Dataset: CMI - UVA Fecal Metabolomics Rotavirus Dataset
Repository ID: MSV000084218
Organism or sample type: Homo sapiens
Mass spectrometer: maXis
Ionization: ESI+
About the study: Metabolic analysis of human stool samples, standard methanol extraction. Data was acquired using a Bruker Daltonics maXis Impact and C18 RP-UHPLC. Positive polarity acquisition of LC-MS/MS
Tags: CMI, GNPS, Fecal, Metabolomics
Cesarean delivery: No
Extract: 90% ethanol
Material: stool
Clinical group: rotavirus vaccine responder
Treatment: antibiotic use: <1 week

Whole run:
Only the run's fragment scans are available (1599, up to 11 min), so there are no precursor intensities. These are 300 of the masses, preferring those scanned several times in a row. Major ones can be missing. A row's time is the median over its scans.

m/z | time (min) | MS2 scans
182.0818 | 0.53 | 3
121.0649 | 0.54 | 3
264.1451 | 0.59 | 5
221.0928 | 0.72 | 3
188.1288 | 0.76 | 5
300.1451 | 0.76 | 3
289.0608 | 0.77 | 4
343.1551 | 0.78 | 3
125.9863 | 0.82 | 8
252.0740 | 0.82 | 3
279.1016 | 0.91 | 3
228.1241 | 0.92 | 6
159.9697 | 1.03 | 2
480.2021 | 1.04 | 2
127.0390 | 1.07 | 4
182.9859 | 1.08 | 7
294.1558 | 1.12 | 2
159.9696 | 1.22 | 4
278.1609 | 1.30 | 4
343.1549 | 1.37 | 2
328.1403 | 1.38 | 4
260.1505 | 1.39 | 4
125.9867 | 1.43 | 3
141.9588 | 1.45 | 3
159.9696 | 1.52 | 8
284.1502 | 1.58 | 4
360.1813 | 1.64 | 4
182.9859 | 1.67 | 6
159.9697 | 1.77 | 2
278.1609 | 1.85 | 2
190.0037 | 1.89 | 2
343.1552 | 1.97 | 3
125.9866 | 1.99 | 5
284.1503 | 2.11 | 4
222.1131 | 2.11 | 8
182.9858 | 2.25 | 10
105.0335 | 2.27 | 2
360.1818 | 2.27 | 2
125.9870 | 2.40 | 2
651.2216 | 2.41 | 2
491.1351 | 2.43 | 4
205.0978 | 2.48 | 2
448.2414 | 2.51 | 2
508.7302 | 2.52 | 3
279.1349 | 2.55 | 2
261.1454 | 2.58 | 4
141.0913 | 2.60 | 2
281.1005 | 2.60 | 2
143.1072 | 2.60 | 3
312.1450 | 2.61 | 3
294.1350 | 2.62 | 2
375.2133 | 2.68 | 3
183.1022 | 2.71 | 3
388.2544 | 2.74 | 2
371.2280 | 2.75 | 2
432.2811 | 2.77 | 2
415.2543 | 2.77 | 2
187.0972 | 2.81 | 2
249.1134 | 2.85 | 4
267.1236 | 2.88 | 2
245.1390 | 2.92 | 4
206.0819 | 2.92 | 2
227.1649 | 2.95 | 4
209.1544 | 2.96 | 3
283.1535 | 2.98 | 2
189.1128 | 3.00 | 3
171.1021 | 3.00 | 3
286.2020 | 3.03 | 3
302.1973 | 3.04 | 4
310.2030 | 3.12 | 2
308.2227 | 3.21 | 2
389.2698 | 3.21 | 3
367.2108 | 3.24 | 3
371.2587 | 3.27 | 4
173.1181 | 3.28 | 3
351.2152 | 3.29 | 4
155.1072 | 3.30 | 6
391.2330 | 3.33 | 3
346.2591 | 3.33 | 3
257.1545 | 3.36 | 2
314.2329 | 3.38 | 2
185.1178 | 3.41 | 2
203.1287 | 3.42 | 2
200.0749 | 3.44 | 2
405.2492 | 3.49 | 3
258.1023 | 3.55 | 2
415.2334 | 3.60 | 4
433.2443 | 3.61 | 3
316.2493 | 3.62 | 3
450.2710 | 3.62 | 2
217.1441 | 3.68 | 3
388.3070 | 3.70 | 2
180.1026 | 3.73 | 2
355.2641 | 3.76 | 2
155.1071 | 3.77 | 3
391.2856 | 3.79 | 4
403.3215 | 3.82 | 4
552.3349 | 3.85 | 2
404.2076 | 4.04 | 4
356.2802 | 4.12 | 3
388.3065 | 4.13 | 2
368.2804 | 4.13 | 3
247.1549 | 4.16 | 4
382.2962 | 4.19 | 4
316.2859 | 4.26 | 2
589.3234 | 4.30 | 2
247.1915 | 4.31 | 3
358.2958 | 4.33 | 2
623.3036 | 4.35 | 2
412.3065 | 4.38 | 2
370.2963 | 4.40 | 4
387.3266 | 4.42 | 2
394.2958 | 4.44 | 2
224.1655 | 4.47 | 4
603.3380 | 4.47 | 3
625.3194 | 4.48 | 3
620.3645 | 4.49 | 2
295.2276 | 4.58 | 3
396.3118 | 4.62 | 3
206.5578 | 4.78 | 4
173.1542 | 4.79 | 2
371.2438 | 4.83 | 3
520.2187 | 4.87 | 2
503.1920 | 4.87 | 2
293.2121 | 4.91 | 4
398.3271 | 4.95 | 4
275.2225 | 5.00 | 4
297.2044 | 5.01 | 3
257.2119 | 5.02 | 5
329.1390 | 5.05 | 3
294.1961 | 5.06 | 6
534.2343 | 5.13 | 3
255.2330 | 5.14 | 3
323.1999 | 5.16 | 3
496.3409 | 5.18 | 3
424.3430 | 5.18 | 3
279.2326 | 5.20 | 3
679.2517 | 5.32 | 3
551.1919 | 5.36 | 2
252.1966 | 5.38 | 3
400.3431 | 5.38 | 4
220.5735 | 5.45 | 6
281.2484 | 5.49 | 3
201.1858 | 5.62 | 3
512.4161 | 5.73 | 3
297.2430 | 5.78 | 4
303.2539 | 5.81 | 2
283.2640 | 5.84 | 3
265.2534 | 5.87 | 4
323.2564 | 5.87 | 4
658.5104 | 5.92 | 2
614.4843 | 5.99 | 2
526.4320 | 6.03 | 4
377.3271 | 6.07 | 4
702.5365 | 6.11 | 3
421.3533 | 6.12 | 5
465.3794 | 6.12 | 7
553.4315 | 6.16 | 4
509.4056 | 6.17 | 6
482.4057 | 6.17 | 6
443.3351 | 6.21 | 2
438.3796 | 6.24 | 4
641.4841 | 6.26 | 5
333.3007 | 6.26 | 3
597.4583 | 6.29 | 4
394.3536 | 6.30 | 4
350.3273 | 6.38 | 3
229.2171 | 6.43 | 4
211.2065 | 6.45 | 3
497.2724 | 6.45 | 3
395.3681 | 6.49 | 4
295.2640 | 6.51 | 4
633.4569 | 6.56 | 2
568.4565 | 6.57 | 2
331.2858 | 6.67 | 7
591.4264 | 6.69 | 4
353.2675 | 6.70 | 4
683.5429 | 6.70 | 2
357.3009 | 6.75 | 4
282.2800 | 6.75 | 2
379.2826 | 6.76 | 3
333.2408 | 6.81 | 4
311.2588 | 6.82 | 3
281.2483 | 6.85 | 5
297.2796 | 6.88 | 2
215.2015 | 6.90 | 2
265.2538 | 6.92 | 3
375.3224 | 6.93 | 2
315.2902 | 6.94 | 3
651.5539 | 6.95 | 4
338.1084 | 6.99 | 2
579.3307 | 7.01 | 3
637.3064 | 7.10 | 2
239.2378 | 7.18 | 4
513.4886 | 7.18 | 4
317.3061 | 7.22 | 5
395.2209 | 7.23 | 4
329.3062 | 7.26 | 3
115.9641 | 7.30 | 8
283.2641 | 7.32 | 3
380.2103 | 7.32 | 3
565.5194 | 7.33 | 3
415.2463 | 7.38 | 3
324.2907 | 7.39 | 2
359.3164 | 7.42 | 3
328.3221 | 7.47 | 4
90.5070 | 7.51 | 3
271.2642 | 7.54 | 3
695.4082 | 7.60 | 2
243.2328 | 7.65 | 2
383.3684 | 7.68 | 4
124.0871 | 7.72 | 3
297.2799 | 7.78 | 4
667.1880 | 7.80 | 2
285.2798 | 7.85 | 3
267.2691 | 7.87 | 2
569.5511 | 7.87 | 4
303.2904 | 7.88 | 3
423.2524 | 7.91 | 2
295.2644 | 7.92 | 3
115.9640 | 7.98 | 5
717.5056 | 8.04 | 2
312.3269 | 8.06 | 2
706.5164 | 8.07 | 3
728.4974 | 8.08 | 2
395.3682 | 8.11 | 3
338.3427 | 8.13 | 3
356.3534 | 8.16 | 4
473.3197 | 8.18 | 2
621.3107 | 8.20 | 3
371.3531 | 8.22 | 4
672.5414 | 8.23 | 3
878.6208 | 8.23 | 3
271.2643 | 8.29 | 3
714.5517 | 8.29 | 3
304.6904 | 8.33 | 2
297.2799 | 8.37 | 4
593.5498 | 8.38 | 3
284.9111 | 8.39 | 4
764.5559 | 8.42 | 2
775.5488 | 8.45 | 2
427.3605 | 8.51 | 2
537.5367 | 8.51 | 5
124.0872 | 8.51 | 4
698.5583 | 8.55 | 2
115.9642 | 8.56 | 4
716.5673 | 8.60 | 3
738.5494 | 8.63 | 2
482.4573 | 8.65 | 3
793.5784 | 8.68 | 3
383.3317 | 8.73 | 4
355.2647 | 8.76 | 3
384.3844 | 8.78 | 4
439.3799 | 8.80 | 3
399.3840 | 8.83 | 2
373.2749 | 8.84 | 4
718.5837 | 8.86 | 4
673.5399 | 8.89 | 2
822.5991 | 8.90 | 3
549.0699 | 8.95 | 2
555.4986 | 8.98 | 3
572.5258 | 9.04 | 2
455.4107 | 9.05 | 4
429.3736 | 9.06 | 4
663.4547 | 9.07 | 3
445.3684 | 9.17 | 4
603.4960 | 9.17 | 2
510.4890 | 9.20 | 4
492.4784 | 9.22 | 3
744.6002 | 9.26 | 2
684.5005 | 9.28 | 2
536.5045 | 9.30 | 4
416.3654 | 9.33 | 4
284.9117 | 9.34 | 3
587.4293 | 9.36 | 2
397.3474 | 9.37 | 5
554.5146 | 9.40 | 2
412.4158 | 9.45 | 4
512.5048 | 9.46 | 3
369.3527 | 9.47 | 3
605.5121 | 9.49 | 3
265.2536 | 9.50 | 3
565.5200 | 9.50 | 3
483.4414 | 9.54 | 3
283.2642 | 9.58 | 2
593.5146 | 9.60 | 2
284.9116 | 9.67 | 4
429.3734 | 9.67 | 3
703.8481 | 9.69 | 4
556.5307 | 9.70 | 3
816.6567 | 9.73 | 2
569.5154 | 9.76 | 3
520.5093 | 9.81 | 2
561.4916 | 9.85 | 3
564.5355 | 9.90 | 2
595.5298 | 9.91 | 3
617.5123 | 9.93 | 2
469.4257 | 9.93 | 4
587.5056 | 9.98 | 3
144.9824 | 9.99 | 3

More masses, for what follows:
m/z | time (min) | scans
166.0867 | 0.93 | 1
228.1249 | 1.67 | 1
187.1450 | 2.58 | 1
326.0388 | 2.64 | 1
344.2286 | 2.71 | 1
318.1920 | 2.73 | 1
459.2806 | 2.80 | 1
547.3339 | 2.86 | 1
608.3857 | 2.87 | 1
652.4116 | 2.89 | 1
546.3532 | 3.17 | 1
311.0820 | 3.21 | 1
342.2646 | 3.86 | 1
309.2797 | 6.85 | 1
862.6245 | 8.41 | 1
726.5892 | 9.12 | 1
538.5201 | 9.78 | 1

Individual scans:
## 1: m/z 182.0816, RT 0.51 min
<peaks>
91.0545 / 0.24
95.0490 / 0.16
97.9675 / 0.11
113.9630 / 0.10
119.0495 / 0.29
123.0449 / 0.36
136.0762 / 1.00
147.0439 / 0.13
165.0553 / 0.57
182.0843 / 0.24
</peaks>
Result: C9H11NO3, [M+H]+: Tyrosine or an isomer (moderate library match). NC(Cc1ccc(O)cc1)C(=O)O. Compound class: Organic acids and derivatives / Carboxylic acids and derivatives.
Fragment ions:
91.0545 C7H7+ loss of C2H5NO3
95.0490 C6H7O+ loss of C3H5NO2
119.0495 C8H7O+ loss of CH5NO2
123.0449 C7H7O2+ loss of C2H5NO
136.0762 C8H10NO+ loss of CH2O2
147.0439 C9H7O2+ loss of H2O + NH3
165.0553 C9H9O3+ loss of NH3

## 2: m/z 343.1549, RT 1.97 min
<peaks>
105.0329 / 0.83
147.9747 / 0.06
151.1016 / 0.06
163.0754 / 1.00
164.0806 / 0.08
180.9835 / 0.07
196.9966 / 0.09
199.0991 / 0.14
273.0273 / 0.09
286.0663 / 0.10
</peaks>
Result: Likely Di(propylene glycol) dibenzoate, CC(COCC(C)OC(=O)c1ccccc1)OC(=O)c1ccccc1 or a close isomer (C20H22O5, [M+H]+). Estimated probability 0.74.
Chance of each structure for C20H22O5 [M+H]+:
Di(propylene glycol) dibenzoate, CC(COCC(C)OC(=O)c1ccccc1)OC(=O)c1ccccc1 0.34
2-(2-benzoyloxypropoxy)propyl benzoate, CC(COC(=O)c1ccccc1)OCC(C)OC(=O)c1ccccc1 0.26
3-(3-benzoyloxypropoxy)propyl benzoate, O=C(OCCCOCCCOC(=O)c1ccccc1)c1ccccc1 0.11
3-(2-benzoyloxypropoxy)propyl benzoate, CC(COCCCOC(=O)c1ccccc1)OC(=O)c1ccccc1 0.04
something else 0.25
Fragment ions:
105.0329 C7H5O+
163.0754 C10H11O2+

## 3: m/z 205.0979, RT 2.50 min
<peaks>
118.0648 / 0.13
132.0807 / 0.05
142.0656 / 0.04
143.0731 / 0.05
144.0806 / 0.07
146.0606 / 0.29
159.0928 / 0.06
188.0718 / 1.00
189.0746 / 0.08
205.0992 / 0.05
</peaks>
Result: Level 2: Tryptophan | C11H12N2O2 | [M+H]+ | NC(Cc1c[nH]c2ccccc12)C(=O)O Could also be O=C(O)CNCc1c[nH]c2ccccc12. Compound class: Organoheterocyclic compounds / Indoles and derivatives.
Fragment ions:
118.0648 C8H8N+ loss of C3H5NO2
132.0807 C9H10N+ loss of C2H3NO2
142.0656 C10H8N+ loss of CH5NO2
144.0806 C10H10N+ loss of CH3NO2
146.0606 C9H8NO+ loss of C2H5NO
188.0718 C11H10NO2+ loss of NH3
205.0992 C11H13N2O2+ precursor

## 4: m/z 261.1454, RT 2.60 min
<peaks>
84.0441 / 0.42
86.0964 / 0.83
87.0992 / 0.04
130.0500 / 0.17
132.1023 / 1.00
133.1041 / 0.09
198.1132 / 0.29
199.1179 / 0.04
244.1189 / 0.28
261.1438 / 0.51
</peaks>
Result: [M+H]+ of gamma-Glutamylleucine (C11H20N2O5); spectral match. CC(C)CC(N=C(O)CCC(N)C(=O)O)C(=O)O Regioisomers cannot be ruled out by MS2.
Fragment ions:
84.0441 C4H6NO+
86.0964 C5H12N+
130.0500 C5H8NO3+
132.1023 C6H14NO2+
198.1132 C10H16NO3+ loss of CH5NO2
244.1189 C11H18NO5+ loss of NH3
261.1438 C11H21N2O5+ precursor

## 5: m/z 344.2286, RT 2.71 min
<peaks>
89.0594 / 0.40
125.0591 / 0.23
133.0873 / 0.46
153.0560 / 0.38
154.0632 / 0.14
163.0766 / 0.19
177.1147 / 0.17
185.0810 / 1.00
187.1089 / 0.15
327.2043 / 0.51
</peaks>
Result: [M+NH4]+ of C14H30O8, probably heptaethylene glycol, OCCOCCOCCOCCOCCOCCOCCO. Estimated probability 0.89. Likely class: Organooxygen compounds. A better scan would help confirm this.
Chance of each structure for C14H30O8 [M+NH4]+:
heptaethylene glycol, OCCOCCOCCOCCOCCOCCOCCO 0.89
something else 0.11
Fragment ions:
89.0594 C4H9O2+
125.0591 C7H9O2+
154.0632 C8H10O3+•
177.1147 C11H15NO+•
185.0810 C9H13O4+

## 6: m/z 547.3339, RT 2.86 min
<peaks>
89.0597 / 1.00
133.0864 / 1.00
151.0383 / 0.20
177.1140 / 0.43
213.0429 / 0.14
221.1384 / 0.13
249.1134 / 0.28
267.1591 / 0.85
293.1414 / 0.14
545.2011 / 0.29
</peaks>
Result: [M+H]+ of C24H50O13, probably dodecaethylene glycol, OCCOCCOCCOCCOCCOCCOCCOCCOCCOCCOCCOCCO. Estimated probability 0.82.
Chance of each structure for C24H50O13 [M+H]+:
dodecaethylene glycol, OCCOCCOCCOCCOCCOCCOCCOCCOCCOCCOCCOCCO 0.82
OCCOCCOCCOCCOCCOCCCCOCCOCCOCCOCCOCCOO 0.09
something else 0.09
Fragment ions:
89.0597 C4H9O2+
133.0864 C6H13O3+
151.0383 C8H7O3+
221.1384 C10H21O5+
249.1134 C14H17O4+
267.1591 C15H23O4+

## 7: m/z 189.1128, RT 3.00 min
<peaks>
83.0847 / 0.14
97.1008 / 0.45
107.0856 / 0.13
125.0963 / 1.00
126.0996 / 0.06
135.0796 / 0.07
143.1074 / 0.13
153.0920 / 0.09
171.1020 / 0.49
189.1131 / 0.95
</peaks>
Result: Putatively Azelaic acid (C9H16O4, [M+H]+): O=C(O)CCCCCCCC(=O)O Lipid shorthand: FA 9:1;O2. Belongs to Lipids and lipid-like molecules > Fatty Acyls.
Fragment ions:
83.0847 C6H11+
97.1008 C7H13+ loss of C2H4O4
107.0856 C8H11+
125.0963 C8H13O+ loss of CH2O2 + H2O
143.1074 C8H15O2+ loss of CH2O2
153.0920 C9H13O2+ loss of 2 H2O
171.1020 C9H15O3+ loss of H2O
189.1131 C9H17O4+ precursor

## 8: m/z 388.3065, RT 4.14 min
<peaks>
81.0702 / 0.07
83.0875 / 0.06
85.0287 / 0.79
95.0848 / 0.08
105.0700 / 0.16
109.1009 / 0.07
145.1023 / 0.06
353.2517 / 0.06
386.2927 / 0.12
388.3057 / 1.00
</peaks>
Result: Lipid: CAR 14:0;O (C21H41NO5, [M+H]+).
Fragment ions:
81.0702 C6H9+
85.0287 C4H5O2+
95.0848 C7H11+
105.0700 C8H9+
109.1009 C8H13+
145.1023 C11H13+
388.3057 C21H42NO5+ precursor

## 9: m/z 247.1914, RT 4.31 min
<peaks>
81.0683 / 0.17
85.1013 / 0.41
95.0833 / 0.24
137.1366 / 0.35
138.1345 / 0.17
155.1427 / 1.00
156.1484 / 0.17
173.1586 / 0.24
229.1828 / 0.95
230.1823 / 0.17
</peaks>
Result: A weak lead: MG 10:0, C13H26O4, [M+H]+.

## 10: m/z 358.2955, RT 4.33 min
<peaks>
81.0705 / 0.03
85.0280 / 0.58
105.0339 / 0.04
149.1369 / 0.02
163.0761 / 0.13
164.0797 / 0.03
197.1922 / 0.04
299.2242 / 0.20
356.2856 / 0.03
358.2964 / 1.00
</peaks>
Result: Level 3: CAR 13:0 | C20H39NO4 | [M+H]+.
Fragment ions:
81.0705 C6H9+
85.0280 C4H5O2+
105.0339 C7H5O+
163.0761 C10H11O2+
358.2964 C20H40NO4+ precursor

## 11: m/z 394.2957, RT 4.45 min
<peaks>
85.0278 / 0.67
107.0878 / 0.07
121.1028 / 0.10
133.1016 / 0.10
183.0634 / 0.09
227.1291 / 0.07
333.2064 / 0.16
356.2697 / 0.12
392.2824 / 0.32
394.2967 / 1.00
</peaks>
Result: [M+H]+ of CAR 16:3, C23H39NO4 (rule-based lipid annotation).
Fragment ions:
85.0278 C4H5O2+
133.1016 C10H13+
227.1291 C12H19O4+
394.2967 C23H40NO4+ precursor

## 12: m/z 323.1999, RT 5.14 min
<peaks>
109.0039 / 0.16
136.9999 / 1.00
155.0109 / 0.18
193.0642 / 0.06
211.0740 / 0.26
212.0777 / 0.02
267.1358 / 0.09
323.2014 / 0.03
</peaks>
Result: [M+H]+ of C15H31O5P, probably butyl 3-dibutoxyphosphorylpropanoate, CCCCOC(=O)CCP(=O)(OCCCC)OCCCC. Estimated probability 0.72. Likely class: Organic phosphonic acids and derivatives.
Chance of each structure for C15H31O5P [M+H]+:
butyl 3-dibutoxyphosphorylpropanoate, CCCCOC(=O)CCP(=O)(OCCCC)OCCCC 0.72
something else 0.28
Fragment ions:
136.9999 C3H6O4P+
155.0109 C3H8O5P+
211.0740 C7H16O5P+
267.1358 C11H24O5P+ loss of C4H8
323.2014 C15H32O5P+ precursor

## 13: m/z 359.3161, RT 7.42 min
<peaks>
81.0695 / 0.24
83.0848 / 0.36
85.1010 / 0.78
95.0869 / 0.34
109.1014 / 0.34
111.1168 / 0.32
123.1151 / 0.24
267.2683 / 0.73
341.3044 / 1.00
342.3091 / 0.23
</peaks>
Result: C21H42O4, [M+H]+: MG 18:0 or an isomer (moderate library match). The spectrum gives chain length, not branching or attachment site.
Fragment ions:
81.0695 C6H9+
83.0848 C6H11+
85.1010 C6H13+
109.1014 C8H13+
111.1168 C8H15+
267.2683 C18H35O+ loss of C3H8O3
341.3044 C21H41O3+ loss of H2O

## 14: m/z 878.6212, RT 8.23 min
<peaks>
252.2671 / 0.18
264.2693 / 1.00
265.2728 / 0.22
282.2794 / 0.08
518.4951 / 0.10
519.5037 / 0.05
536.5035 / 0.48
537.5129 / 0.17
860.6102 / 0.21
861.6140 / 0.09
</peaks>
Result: A weak lead: Hex2Cer 34:1;O3, C46H87NO14, [M+H]+. Estimated probability 0.87.
Fragment ions:
264.2693 C18H34N+
282.2794 C18H36NO+
518.4951 C34H64NO2+
536.5035 C34H66NO3+
860.6102 C46H86NO13+ loss of H2O

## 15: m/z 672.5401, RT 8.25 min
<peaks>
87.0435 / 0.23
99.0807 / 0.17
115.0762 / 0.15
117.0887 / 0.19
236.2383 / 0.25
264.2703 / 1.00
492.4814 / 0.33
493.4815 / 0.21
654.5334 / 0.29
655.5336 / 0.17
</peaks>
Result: Level 3: HexCer 18:1;O2/14:0 | C38H73NO8 | [M+H]+.
Fragment ions:
87.0435 C4H7O2+
99.0807 C6H11O+
115.0762 C6H11O2+
236.2383 C16H30N+
654.5334 C38H72NO7+ loss of H2O

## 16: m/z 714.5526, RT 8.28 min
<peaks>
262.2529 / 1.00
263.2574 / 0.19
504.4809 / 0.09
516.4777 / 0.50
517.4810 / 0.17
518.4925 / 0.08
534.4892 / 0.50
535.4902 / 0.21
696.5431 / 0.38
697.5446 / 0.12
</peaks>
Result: A weak lead: HexCer 34:2;O3, C40H75NO9, [M+H]+. Estimated probability 0.60.
Fragment ions:
262.2529 C18H32N+
516.4777 C34H62NO2+
518.4925 C34H64NO2+
534.4892 C34H64NO3+
696.5431 C40H74NO8+ loss of H2O

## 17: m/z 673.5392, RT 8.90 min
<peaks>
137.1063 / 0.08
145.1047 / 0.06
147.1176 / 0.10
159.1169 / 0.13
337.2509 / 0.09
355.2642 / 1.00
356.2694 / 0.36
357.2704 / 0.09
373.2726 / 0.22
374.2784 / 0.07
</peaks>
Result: Likely CCCCCCCCC=CCCCCCCCC(=O)OC1CCC2(C)C(C1)CC(O)C1C2CC(O)C2(C)C(C(C)CCC(=O)O)CCC12 or a close isomer (C42H72O6, [M+H]+). Estimated probability 0.87. Likely class: Steroids and steroid derivatives.
Chance of each structure for C42H72O6 [M+H]+:
CCCCCCCCC=CCCCCCCCC(=O)OC1CCC2(C)C(C1)CC(O)C1C2CC(O)C2(C)C(C(C)CCC(=O)O)CCC12 0.11
something else 0.89
Fragment ions:
147.1176 C11H15+
159.1169 C12H15+
355.2642 C24H35O2+
373.2726 C24H37O3+

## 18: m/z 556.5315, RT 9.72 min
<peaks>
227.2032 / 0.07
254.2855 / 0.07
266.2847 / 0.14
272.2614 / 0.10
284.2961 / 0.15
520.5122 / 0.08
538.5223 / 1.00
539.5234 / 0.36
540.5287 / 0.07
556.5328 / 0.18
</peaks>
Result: Likely the lipid Cer 34:0;O3 (C34H69NO4, [M+H]+). Estimated probability 0.85.
Fragment ions:
254.2855 C17H36N+
266.2847 C18H36N+
284.2961 C18H38NO+
538.5223 C34H68NO3+ loss of H2O
556.5328 C34H70NO4+ precursor

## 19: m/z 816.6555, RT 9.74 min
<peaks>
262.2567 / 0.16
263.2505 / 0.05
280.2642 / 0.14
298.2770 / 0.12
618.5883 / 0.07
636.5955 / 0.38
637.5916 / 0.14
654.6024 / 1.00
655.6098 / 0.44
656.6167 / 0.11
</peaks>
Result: Lipid HexCer 40:1;O4 (C46H89NO10, [M+H]+); chains and positions are not fixed. Estimated probability 0.92.
Fragment ions:
280.2642 C18H34NO+
636.5955 C40H78NO4+
637.5916 C44H77O2+
654.6024 C40H80NO5+
656.6167 C40H82NO5+

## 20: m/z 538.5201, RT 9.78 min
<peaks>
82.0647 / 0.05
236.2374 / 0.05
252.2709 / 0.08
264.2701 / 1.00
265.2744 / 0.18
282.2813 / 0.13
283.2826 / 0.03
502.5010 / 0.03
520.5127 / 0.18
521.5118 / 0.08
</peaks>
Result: Comes out with scan 18, and together they fit one molecule, C34H69NO4, as [M+H]+ there and [M+H-H2O]+ here. Going by this scan only: Cer 18:1;O2/16:0, C34H67NO3, [M+H]+; ceramide by its class-specific fragments.
Fragment ions:
82.0647 C5H8N+
236.2374 C16H30N+
264.2701 C18H34N+

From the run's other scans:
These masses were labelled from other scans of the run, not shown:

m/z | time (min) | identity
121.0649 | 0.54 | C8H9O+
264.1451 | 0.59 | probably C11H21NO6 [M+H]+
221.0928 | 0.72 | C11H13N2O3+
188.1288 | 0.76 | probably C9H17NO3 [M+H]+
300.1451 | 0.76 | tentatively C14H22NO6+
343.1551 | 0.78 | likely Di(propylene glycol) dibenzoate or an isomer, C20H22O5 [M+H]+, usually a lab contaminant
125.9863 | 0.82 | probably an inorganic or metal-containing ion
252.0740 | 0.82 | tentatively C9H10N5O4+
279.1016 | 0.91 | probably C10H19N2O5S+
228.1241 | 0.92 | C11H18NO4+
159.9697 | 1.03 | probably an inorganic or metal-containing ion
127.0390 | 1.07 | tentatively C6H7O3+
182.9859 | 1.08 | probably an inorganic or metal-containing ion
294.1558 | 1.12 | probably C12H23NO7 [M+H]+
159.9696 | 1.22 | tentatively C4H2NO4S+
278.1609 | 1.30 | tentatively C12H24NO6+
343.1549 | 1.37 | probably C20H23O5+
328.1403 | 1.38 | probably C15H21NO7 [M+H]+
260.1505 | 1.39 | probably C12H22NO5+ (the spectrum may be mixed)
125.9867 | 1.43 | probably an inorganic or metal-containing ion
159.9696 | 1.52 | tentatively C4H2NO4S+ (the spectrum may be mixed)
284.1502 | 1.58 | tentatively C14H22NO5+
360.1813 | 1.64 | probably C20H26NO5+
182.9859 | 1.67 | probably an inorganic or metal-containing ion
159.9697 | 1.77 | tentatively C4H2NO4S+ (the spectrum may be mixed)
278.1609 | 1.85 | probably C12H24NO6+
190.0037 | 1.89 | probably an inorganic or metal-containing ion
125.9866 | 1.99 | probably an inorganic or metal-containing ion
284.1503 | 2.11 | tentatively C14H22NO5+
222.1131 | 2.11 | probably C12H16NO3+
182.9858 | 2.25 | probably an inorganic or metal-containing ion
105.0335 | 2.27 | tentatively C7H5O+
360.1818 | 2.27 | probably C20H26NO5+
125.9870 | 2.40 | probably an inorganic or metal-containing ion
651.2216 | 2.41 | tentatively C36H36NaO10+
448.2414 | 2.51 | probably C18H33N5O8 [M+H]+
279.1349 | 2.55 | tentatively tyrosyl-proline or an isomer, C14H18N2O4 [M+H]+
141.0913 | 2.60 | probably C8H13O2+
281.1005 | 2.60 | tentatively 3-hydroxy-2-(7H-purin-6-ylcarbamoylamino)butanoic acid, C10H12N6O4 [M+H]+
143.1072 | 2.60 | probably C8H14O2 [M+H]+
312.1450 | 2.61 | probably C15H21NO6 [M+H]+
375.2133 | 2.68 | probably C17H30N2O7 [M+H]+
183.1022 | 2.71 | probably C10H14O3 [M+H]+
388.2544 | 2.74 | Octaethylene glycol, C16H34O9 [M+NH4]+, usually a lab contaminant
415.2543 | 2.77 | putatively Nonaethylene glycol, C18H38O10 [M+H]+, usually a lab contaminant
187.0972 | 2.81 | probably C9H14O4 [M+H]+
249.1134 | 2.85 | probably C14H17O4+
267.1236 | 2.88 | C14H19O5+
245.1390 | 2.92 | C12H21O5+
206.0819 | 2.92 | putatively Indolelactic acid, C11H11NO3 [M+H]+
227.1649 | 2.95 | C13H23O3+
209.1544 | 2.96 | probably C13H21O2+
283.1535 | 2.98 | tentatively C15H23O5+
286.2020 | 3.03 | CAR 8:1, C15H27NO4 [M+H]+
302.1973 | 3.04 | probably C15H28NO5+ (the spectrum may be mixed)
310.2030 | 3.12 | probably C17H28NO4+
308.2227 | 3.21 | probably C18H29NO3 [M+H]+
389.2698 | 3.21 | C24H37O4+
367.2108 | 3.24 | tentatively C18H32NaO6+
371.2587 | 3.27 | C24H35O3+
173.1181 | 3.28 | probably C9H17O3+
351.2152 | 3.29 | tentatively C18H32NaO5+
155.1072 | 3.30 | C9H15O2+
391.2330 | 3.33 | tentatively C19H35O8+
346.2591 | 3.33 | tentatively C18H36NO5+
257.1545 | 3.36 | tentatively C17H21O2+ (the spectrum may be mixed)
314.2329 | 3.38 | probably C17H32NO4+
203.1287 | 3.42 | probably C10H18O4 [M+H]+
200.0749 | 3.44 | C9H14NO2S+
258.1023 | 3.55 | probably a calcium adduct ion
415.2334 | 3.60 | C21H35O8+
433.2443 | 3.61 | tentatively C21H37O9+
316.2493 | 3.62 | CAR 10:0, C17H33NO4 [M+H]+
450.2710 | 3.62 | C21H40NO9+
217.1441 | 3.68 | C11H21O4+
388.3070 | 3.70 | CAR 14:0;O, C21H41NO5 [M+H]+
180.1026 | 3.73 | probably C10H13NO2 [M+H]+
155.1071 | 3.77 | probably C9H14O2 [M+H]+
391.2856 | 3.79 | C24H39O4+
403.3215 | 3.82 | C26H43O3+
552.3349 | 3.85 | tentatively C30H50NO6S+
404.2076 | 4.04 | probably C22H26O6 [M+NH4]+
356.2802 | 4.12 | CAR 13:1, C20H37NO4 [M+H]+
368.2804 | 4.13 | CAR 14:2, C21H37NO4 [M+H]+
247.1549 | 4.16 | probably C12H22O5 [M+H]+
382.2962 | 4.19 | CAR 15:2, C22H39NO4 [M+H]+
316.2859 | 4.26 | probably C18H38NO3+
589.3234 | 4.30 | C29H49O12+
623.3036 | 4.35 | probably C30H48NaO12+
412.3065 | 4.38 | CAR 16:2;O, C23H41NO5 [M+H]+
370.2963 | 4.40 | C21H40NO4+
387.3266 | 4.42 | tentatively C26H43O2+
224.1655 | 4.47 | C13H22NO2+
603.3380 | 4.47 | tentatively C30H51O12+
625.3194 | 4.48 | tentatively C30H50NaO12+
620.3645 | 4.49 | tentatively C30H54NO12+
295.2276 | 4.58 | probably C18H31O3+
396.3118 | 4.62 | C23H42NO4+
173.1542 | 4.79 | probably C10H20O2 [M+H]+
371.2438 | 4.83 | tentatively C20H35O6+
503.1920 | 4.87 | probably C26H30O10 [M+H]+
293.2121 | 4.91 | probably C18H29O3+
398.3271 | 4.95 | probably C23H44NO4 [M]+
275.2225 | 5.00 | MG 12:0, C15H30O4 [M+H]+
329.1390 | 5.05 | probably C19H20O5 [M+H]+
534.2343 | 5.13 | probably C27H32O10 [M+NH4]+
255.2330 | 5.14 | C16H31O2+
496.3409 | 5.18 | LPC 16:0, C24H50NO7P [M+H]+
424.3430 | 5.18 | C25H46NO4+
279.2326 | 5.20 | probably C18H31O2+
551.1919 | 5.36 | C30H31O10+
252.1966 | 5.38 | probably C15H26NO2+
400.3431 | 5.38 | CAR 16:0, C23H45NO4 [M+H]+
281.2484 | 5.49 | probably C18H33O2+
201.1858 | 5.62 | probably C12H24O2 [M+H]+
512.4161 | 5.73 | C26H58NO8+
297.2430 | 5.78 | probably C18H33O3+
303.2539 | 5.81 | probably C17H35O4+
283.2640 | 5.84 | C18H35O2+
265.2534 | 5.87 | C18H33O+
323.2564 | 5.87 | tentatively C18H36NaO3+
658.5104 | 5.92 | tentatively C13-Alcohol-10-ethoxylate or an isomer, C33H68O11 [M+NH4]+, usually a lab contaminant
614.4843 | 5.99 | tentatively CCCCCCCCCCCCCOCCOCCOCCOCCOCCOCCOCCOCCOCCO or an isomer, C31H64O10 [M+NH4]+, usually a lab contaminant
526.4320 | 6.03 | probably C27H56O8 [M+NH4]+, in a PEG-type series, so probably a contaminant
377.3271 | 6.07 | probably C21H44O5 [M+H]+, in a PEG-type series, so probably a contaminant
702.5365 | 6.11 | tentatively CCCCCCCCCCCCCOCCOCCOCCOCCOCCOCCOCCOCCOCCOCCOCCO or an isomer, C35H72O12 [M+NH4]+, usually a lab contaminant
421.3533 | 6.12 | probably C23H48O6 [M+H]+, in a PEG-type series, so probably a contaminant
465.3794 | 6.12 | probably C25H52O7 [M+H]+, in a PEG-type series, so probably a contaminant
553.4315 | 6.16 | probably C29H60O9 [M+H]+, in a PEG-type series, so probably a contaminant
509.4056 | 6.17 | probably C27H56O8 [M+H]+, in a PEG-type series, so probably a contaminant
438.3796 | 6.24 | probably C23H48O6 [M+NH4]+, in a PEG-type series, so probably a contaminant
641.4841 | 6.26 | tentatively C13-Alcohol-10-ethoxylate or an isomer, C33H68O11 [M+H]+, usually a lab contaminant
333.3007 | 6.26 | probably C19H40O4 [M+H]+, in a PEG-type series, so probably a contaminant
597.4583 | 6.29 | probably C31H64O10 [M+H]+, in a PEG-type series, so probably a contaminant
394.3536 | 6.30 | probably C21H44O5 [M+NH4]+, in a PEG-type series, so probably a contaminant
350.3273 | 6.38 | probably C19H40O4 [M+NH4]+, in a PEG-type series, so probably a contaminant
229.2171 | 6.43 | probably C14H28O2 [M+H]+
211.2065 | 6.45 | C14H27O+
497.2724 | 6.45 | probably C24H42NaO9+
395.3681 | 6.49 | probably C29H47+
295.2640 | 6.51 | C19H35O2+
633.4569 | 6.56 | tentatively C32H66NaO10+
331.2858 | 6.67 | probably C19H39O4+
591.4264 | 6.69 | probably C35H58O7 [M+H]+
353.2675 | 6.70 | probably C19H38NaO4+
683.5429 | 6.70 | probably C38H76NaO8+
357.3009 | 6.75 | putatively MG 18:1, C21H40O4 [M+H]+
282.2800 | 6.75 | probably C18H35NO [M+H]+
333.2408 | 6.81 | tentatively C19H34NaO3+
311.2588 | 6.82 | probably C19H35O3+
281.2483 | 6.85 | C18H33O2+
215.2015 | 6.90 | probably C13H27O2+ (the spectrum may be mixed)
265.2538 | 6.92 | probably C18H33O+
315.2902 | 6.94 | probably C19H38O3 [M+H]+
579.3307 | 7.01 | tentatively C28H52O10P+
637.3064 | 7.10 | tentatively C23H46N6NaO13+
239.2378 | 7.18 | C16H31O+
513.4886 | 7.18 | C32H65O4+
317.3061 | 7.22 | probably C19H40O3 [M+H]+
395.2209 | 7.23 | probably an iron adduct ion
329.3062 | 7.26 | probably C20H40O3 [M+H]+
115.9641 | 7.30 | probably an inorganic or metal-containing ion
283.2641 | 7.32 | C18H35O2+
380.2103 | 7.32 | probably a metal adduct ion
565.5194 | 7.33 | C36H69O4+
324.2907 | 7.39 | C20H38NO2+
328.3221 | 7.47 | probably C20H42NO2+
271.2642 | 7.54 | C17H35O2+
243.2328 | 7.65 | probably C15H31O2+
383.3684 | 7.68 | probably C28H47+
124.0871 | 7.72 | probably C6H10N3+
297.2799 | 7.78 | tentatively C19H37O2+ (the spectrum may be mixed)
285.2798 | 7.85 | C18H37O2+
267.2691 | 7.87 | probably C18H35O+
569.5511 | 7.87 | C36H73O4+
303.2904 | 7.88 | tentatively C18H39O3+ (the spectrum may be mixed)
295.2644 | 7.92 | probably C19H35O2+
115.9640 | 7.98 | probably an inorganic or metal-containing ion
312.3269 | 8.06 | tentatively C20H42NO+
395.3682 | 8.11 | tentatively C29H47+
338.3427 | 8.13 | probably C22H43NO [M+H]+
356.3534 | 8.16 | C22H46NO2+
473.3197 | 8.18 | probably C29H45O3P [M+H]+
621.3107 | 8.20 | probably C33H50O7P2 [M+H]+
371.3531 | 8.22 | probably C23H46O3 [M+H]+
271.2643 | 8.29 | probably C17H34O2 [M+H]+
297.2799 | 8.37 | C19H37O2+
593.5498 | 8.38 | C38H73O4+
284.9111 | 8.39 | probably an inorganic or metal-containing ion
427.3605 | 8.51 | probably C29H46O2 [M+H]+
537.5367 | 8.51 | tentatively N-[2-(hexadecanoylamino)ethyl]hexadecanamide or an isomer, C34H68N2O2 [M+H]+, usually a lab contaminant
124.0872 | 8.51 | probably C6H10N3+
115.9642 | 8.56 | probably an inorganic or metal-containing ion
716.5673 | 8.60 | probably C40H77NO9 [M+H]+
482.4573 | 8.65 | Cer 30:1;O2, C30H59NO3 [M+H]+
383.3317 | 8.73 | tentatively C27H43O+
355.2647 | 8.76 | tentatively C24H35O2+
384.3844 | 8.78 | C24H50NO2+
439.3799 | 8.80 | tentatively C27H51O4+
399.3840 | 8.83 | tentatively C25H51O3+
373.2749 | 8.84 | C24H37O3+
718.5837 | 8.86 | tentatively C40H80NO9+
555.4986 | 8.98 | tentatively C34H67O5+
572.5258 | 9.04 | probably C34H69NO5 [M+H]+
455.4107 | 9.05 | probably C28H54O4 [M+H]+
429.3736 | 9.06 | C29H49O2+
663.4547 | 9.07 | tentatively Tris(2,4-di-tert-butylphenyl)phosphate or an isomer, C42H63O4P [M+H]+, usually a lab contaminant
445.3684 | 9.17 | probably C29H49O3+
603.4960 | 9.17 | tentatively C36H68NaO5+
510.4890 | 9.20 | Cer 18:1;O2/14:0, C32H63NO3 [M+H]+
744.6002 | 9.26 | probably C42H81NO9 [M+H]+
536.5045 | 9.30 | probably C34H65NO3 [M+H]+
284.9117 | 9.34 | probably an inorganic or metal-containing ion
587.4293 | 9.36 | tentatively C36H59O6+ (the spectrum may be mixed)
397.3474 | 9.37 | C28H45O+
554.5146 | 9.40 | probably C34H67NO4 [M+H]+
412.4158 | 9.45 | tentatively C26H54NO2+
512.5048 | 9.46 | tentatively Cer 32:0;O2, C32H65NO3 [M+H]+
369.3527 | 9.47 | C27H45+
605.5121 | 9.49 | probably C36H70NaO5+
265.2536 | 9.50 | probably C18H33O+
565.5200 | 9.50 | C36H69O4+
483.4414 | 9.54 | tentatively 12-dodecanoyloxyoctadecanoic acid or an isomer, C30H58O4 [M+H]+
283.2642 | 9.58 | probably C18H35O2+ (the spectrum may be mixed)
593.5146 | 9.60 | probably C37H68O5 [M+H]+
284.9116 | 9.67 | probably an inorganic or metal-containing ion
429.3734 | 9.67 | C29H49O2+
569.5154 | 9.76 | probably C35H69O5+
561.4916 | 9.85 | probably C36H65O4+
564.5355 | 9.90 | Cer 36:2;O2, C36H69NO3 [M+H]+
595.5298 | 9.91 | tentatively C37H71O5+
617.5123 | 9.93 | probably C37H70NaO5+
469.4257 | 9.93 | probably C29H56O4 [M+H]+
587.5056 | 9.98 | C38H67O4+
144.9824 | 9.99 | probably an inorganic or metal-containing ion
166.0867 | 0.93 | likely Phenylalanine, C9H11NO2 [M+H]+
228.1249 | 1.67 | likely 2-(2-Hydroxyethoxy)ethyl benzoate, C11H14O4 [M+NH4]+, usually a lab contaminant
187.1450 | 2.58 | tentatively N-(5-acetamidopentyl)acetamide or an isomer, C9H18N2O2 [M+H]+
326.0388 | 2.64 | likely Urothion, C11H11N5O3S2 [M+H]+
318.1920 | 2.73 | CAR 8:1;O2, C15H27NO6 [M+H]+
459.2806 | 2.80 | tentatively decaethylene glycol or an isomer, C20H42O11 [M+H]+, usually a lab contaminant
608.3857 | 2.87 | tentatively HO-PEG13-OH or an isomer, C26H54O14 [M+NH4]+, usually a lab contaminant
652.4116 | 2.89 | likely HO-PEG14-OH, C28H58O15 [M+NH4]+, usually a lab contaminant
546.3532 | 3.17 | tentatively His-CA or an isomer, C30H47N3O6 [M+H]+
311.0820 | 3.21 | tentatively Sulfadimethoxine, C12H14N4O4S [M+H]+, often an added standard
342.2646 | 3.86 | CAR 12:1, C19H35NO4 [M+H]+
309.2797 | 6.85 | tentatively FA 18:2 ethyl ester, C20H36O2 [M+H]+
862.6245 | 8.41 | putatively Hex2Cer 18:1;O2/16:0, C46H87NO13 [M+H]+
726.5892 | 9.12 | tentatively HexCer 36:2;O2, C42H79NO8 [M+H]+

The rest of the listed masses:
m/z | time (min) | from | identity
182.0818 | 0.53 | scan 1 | tentatively Tyrosine or an isomer, C9H11NO3 [M+H]+
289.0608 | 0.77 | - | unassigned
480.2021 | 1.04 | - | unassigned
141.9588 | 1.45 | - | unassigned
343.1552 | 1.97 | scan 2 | likely Di(propylene glycol) dibenzoate or an isomer, C20H22O5 [M+H]+, usually a lab contaminant
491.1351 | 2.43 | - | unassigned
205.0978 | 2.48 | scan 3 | putatively Tryptophan or an isomer, C11H12N2O2 [M+H]+
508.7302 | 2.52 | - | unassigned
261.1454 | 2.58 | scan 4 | putatively gamma-Glutamylleucine or an isomer, C11H20N2O5 [M+H]+
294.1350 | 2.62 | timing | probably [M+H-H2O]+ of the molecule that gives 312.1450 (C15H21NO6)
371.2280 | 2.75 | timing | probably [M+H]+ of the molecule that gives 388.2544 (Octaethylene glycol), usually a lab contaminant
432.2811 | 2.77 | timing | probably [M+NH4]+ of the molecule that gives 415.2543 (putatively Nonaethylene glycol), usually a lab contaminant
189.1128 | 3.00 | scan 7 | putatively Azelaic acid, C9H16O4 [M+H]+
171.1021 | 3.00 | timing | probably [M+H-H2O]+ of the molecule that gives 189.1128 (putatively Azelaic acid)
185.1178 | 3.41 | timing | probably [M+H-H2O]+ of the molecule that gives 203.1287 (C10H18O4)
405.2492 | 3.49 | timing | probably [2M+H]+ of the molecule that gives 203.1287 (C10H18O4)
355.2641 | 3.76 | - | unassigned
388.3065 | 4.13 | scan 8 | CAR 14:0;O, C21H41NO5 [M+H]+
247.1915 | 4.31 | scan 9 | tentatively MG 10:0, C13H26O4 [M+H]+
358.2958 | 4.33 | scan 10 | CAR 13:0, C20H39NO4 [M+H]+
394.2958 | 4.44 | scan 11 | CAR 16:3, C23H39NO4 [M+H]+
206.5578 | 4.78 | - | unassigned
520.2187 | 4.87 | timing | probably [M+NH4]+ of the molecule that gives 503.1920 (C26H30O10)
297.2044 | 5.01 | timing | probably [M+Na]+ of the molecule that gives 275.2225 (MG 12:0)
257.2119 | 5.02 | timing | probably [M+H-H2O]+ of the molecule that gives 275.2225 (MG 12:0)
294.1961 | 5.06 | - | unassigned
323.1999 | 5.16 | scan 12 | likely butyl 3-dibutoxyphosphorylpropanoate, C15H31O5P [M+H]+, usually a lab contaminant
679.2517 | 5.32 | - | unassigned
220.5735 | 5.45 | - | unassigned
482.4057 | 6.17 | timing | probably [M+NH4]+ of the molecule that gives 465.3794 (C25H52O7), in a PEG-type series, so probably a contaminant
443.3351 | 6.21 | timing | probably [M+Na]+ of the molecule that gives 438.3796 (C23H48O6), in a PEG-type series, so probably a contaminant
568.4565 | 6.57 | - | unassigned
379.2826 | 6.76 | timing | probably [M+Na]+ of the molecule that gives 357.3009 (putatively MG 18:1)
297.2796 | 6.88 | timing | probably [M+H-H2O]+ of the molecule that gives 315.2902 (C19H38O3)
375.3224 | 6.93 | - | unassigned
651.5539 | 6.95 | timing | probably [2M+Na]+ of the molecule that gives 315.2902 (C19H38O3)
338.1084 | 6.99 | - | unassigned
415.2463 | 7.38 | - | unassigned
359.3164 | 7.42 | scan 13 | tentatively MG 18:0 or an isomer, C21H42O4 [M+H]+
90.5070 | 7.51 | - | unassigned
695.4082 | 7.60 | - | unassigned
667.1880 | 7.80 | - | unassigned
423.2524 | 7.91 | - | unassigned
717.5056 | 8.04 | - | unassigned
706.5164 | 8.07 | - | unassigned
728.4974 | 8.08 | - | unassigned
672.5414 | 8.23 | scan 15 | HexCer 18:1;O2/14:0, C38H73NO8 [M+H]+
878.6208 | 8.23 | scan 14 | tentatively Hex2Cer 34:1;O3, C46H87NO14 [M+H]+
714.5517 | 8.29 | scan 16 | tentatively HexCer 34:2;O3, C40H75NO9 [M+H]+
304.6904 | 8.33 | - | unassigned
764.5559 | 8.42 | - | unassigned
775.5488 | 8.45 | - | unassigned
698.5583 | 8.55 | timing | probably [M+H-H2O]+ of the molecule that gives 716.5673 (C40H77NO9)
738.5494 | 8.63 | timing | probably [M+Na]+ of the molecule that gives 716.5673 (C40H77NO9)
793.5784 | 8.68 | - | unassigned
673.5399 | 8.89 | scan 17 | likely CCCCCCCCC=CCCCCCCCC(=O)OC1CCC2(C)C(C1)CC(O)C1C2CC(O)C2(C)C(C(C)CCC(=O)O)CCC12 or an isomer, C42H72O6 [M+H]+
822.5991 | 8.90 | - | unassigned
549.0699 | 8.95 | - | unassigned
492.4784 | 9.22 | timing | probably [M+H-H2O]+ of the molecule that gives 510.4890 (Cer 18:1;O2/14:0)
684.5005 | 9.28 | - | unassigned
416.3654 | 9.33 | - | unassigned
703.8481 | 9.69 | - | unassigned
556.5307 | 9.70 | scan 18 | likely Cer 34:0;O3, C34H69NO4 [M+H]+
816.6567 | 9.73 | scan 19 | HexCer 40:1;O4, C46H89NO10 [M+H]+
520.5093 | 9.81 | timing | probably [M+H-H2O]+ of the molecule that gives 538.5201 (Cer 18:1;O2/16:0)
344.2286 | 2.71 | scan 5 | likely heptaethylene glycol, C14H30O8 [M+NH4]+, usually a lab contaminant
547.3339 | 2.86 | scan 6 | likely dodecaethylene glycol, C24H50O13 [M+H]+, usually a lab contaminant
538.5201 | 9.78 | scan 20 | Cer 18:1;O2/16:0, C34H67NO3 [M+H]+

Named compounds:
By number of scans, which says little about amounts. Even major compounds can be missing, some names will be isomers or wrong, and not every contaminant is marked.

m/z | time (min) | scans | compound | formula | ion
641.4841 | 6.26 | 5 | tentatively C13-Alcohol-10-ethoxylate or an isomer, usually a lab contaminant | C33H68O11 | [M+H]+
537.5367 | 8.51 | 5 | tentatively N-[2-(hexadecanoylamino)ethyl]hexadecanamide or an isomer, usually a lab contaminant | C34H68N2O2 | [M+H]+
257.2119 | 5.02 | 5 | MG 12:0 | C15H30O4 | probably [M+H-H2O]+
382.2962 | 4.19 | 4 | CAR 15:2 | C22H39NO4 | [M+H]+
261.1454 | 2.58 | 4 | putatively gamma-Glutamylleucine or an isomer | C11H20N2O5 | [M+H]+
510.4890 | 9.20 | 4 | Cer 18:1;O2/14:0 | C32H63NO3 | [M+H]+
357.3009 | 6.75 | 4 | putatively MG 18:1 | C21H40O4 | [M+H]+
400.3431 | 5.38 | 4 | CAR 16:0 | C23H45NO4 | [M+H]+
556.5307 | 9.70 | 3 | likely Cer 34:0;O3 | C34H69NO4 | [M+H]+
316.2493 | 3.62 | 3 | CAR 10:0 | C17H33NO4 | [M+H]+
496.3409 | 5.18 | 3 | LPC 16:0 | C24H50NO7P | [M+H]+
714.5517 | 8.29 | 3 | tentatively HexCer 34:2;O3 | C40H75NO9 | [M+H]+
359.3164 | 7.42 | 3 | tentatively MG 18:0 or an isomer | C21H42O4 | [M+H]+
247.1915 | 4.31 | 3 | tentatively MG 10:0 | C13H26O4 | [M+H]+
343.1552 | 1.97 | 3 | likely Di(propylene glycol) dibenzoate or an isomer, usually a lab contaminant | C20H22O5 | [M+H]+
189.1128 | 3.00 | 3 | putatively Azelaic acid | C9H16O4 | [M+H]+
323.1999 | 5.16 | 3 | likely butyl 3-dibutoxyphosphorylpropanoate, usually a lab contaminant | C15H31O5P | [M+H]+
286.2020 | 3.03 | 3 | CAR 8:1 | C15H27NO4 | [M+H]+
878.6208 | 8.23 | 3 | tentatively Hex2Cer 34:1;O3 | C46H87NO14 | [M+H]+
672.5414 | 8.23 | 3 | HexCer 18:1;O2/14:0 | C38H73NO8 | [M+H]+
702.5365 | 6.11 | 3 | tentatively CCCCCCCCCCCCCOCCOCCOCCOCCOCCOCCOCCOCCOCCOCCOCCO or an isomer, usually a lab contaminant | C35H72O12 | [M+NH4]+
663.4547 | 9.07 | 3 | tentatively Tris(2,4-di-tert-butylphenyl)phosphate or an isomer, usually a lab contaminant | C42H63O4P | [M+H]+
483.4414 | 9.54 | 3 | tentatively 12-dodecanoyloxyoctadecanoic acid or an isomer | C30H58O4 | [M+H]+
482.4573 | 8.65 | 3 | Cer 30:1;O2 | C30H59NO3 | [M+H]+
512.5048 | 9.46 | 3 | tentatively Cer 32:0;O2 | C32H65NO3 | [M+H]+
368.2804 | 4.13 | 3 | CAR 14:2 | C21H37NO4 | [M+H]+
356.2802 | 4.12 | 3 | CAR 13:1 | C20H37NO4 | [M+H]+
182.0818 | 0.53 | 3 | tentatively Tyrosine or an isomer | C9H11NO3 | [M+H]+
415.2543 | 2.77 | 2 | putatively Nonaethylene glycol, usually a lab contaminant | C18H38O10 | [M+H]+
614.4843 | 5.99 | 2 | tentatively CCCCCCCCCCCCCOCCOCCOCCOCCOCCOCCOCCOCCOCCO or an isomer, usually a lab contaminant | C31H64O10 | [M+NH4]+
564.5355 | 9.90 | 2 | Cer 36:2;O2 | C36H69NO3 | [M+H]+
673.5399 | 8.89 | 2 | likely CCCCCCCCC=CCCCCCCCC(=O)OC1CCC2(C)C(C1)CC(O)C1C2CC(O)C2(C)C(C(C)CCC(=O)O)CCC12 or an isomer | C42H72O6 | [M+H]+
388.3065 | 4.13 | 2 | CAR 14:0;O | C21H41NO5 | [M+H]+
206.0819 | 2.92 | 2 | putatively Indolelactic acid | C11H11NO3 | [M+H]+
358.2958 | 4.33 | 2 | CAR 13:0 | C20H39NO4 | [M+H]+
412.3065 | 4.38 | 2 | CAR 16:2;O | C23H41NO5 | [M+H]+
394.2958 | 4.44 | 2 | CAR 16:3 | C23H39NO4 | [M+H]+
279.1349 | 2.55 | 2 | tentatively tyrosyl-proline or an isomer | C14H18N2O4 | [M+H]+
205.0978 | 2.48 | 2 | putatively Tryptophan or an isomer | C11H12N2O2 | [M+H]+
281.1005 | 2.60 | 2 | tentatively 3-hydroxy-2-(7H-purin-6-ylcarbamoylamino)butanoic acid | C10H12N6O4 | [M+H]+
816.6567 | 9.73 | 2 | HexCer 40:1;O4 | C46H89NO10 | [M+H]+
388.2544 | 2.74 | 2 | Octaethylene glycol, usually a lab contaminant | C16H34O9 | [M+NH4]+
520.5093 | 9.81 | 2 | Cer 18:1;O2/16:0 | C34H67NO3 | probably [M+H-H2O]+
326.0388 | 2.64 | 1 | likely Urothion | C11H11N5O3S2 | [M+H]+
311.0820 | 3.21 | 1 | tentatively Sulfadimethoxine, often an added standard | C12H14N4O4S | [M+H]+
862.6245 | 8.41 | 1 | putatively Hex2Cer 18:1;O2/16:0 | C46H87NO13 | [M+H]+
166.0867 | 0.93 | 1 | likely Phenylalanine | C9H11NO2 | [M+H]+
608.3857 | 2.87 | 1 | tentatively HO-PEG13-OH or an isomer, usually a lab contaminant | C26H54O14 | [M+NH4]+
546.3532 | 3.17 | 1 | tentatively His-CA or an isomer | C30H47N3O6 | [M+H]+
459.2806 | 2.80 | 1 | tentatively decaethylene glycol or an isomer, usually a lab contaminant | C20H42O11 | [M+H]+
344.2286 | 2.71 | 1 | likely heptaethylene glycol, usually a lab contaminant | C14H30O8 | [M+NH4]+
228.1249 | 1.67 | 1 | likely 2-(2-Hydroxyethoxy)ethyl benzoate, usually a lab contaminant | C11H14O4 | [M+NH4]+
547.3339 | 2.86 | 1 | likely dodecaethylene glycol, usually a lab contaminant | C24H50O13 | [M+H]+
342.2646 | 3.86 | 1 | CAR 12:1 | C19H35NO4 | [M+H]+
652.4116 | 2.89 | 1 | likely HO-PEG14-OH, usually a lab contaminant | C28H58O15 | [M+NH4]+
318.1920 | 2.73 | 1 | CAR 8:1;O2 | C15H27NO6 | [M+H]+
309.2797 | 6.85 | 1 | tentatively FA 18:2 ethyl ester | C20H36O2 | [M+H]+
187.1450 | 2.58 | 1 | tentatively N-(5-acetamidopentyl)acetamide or an isomer | C9H18N2O2 | [M+H]+
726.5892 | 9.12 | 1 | tentatively HexCer 36:2;O2 | C42H79NO8 | [M+H]+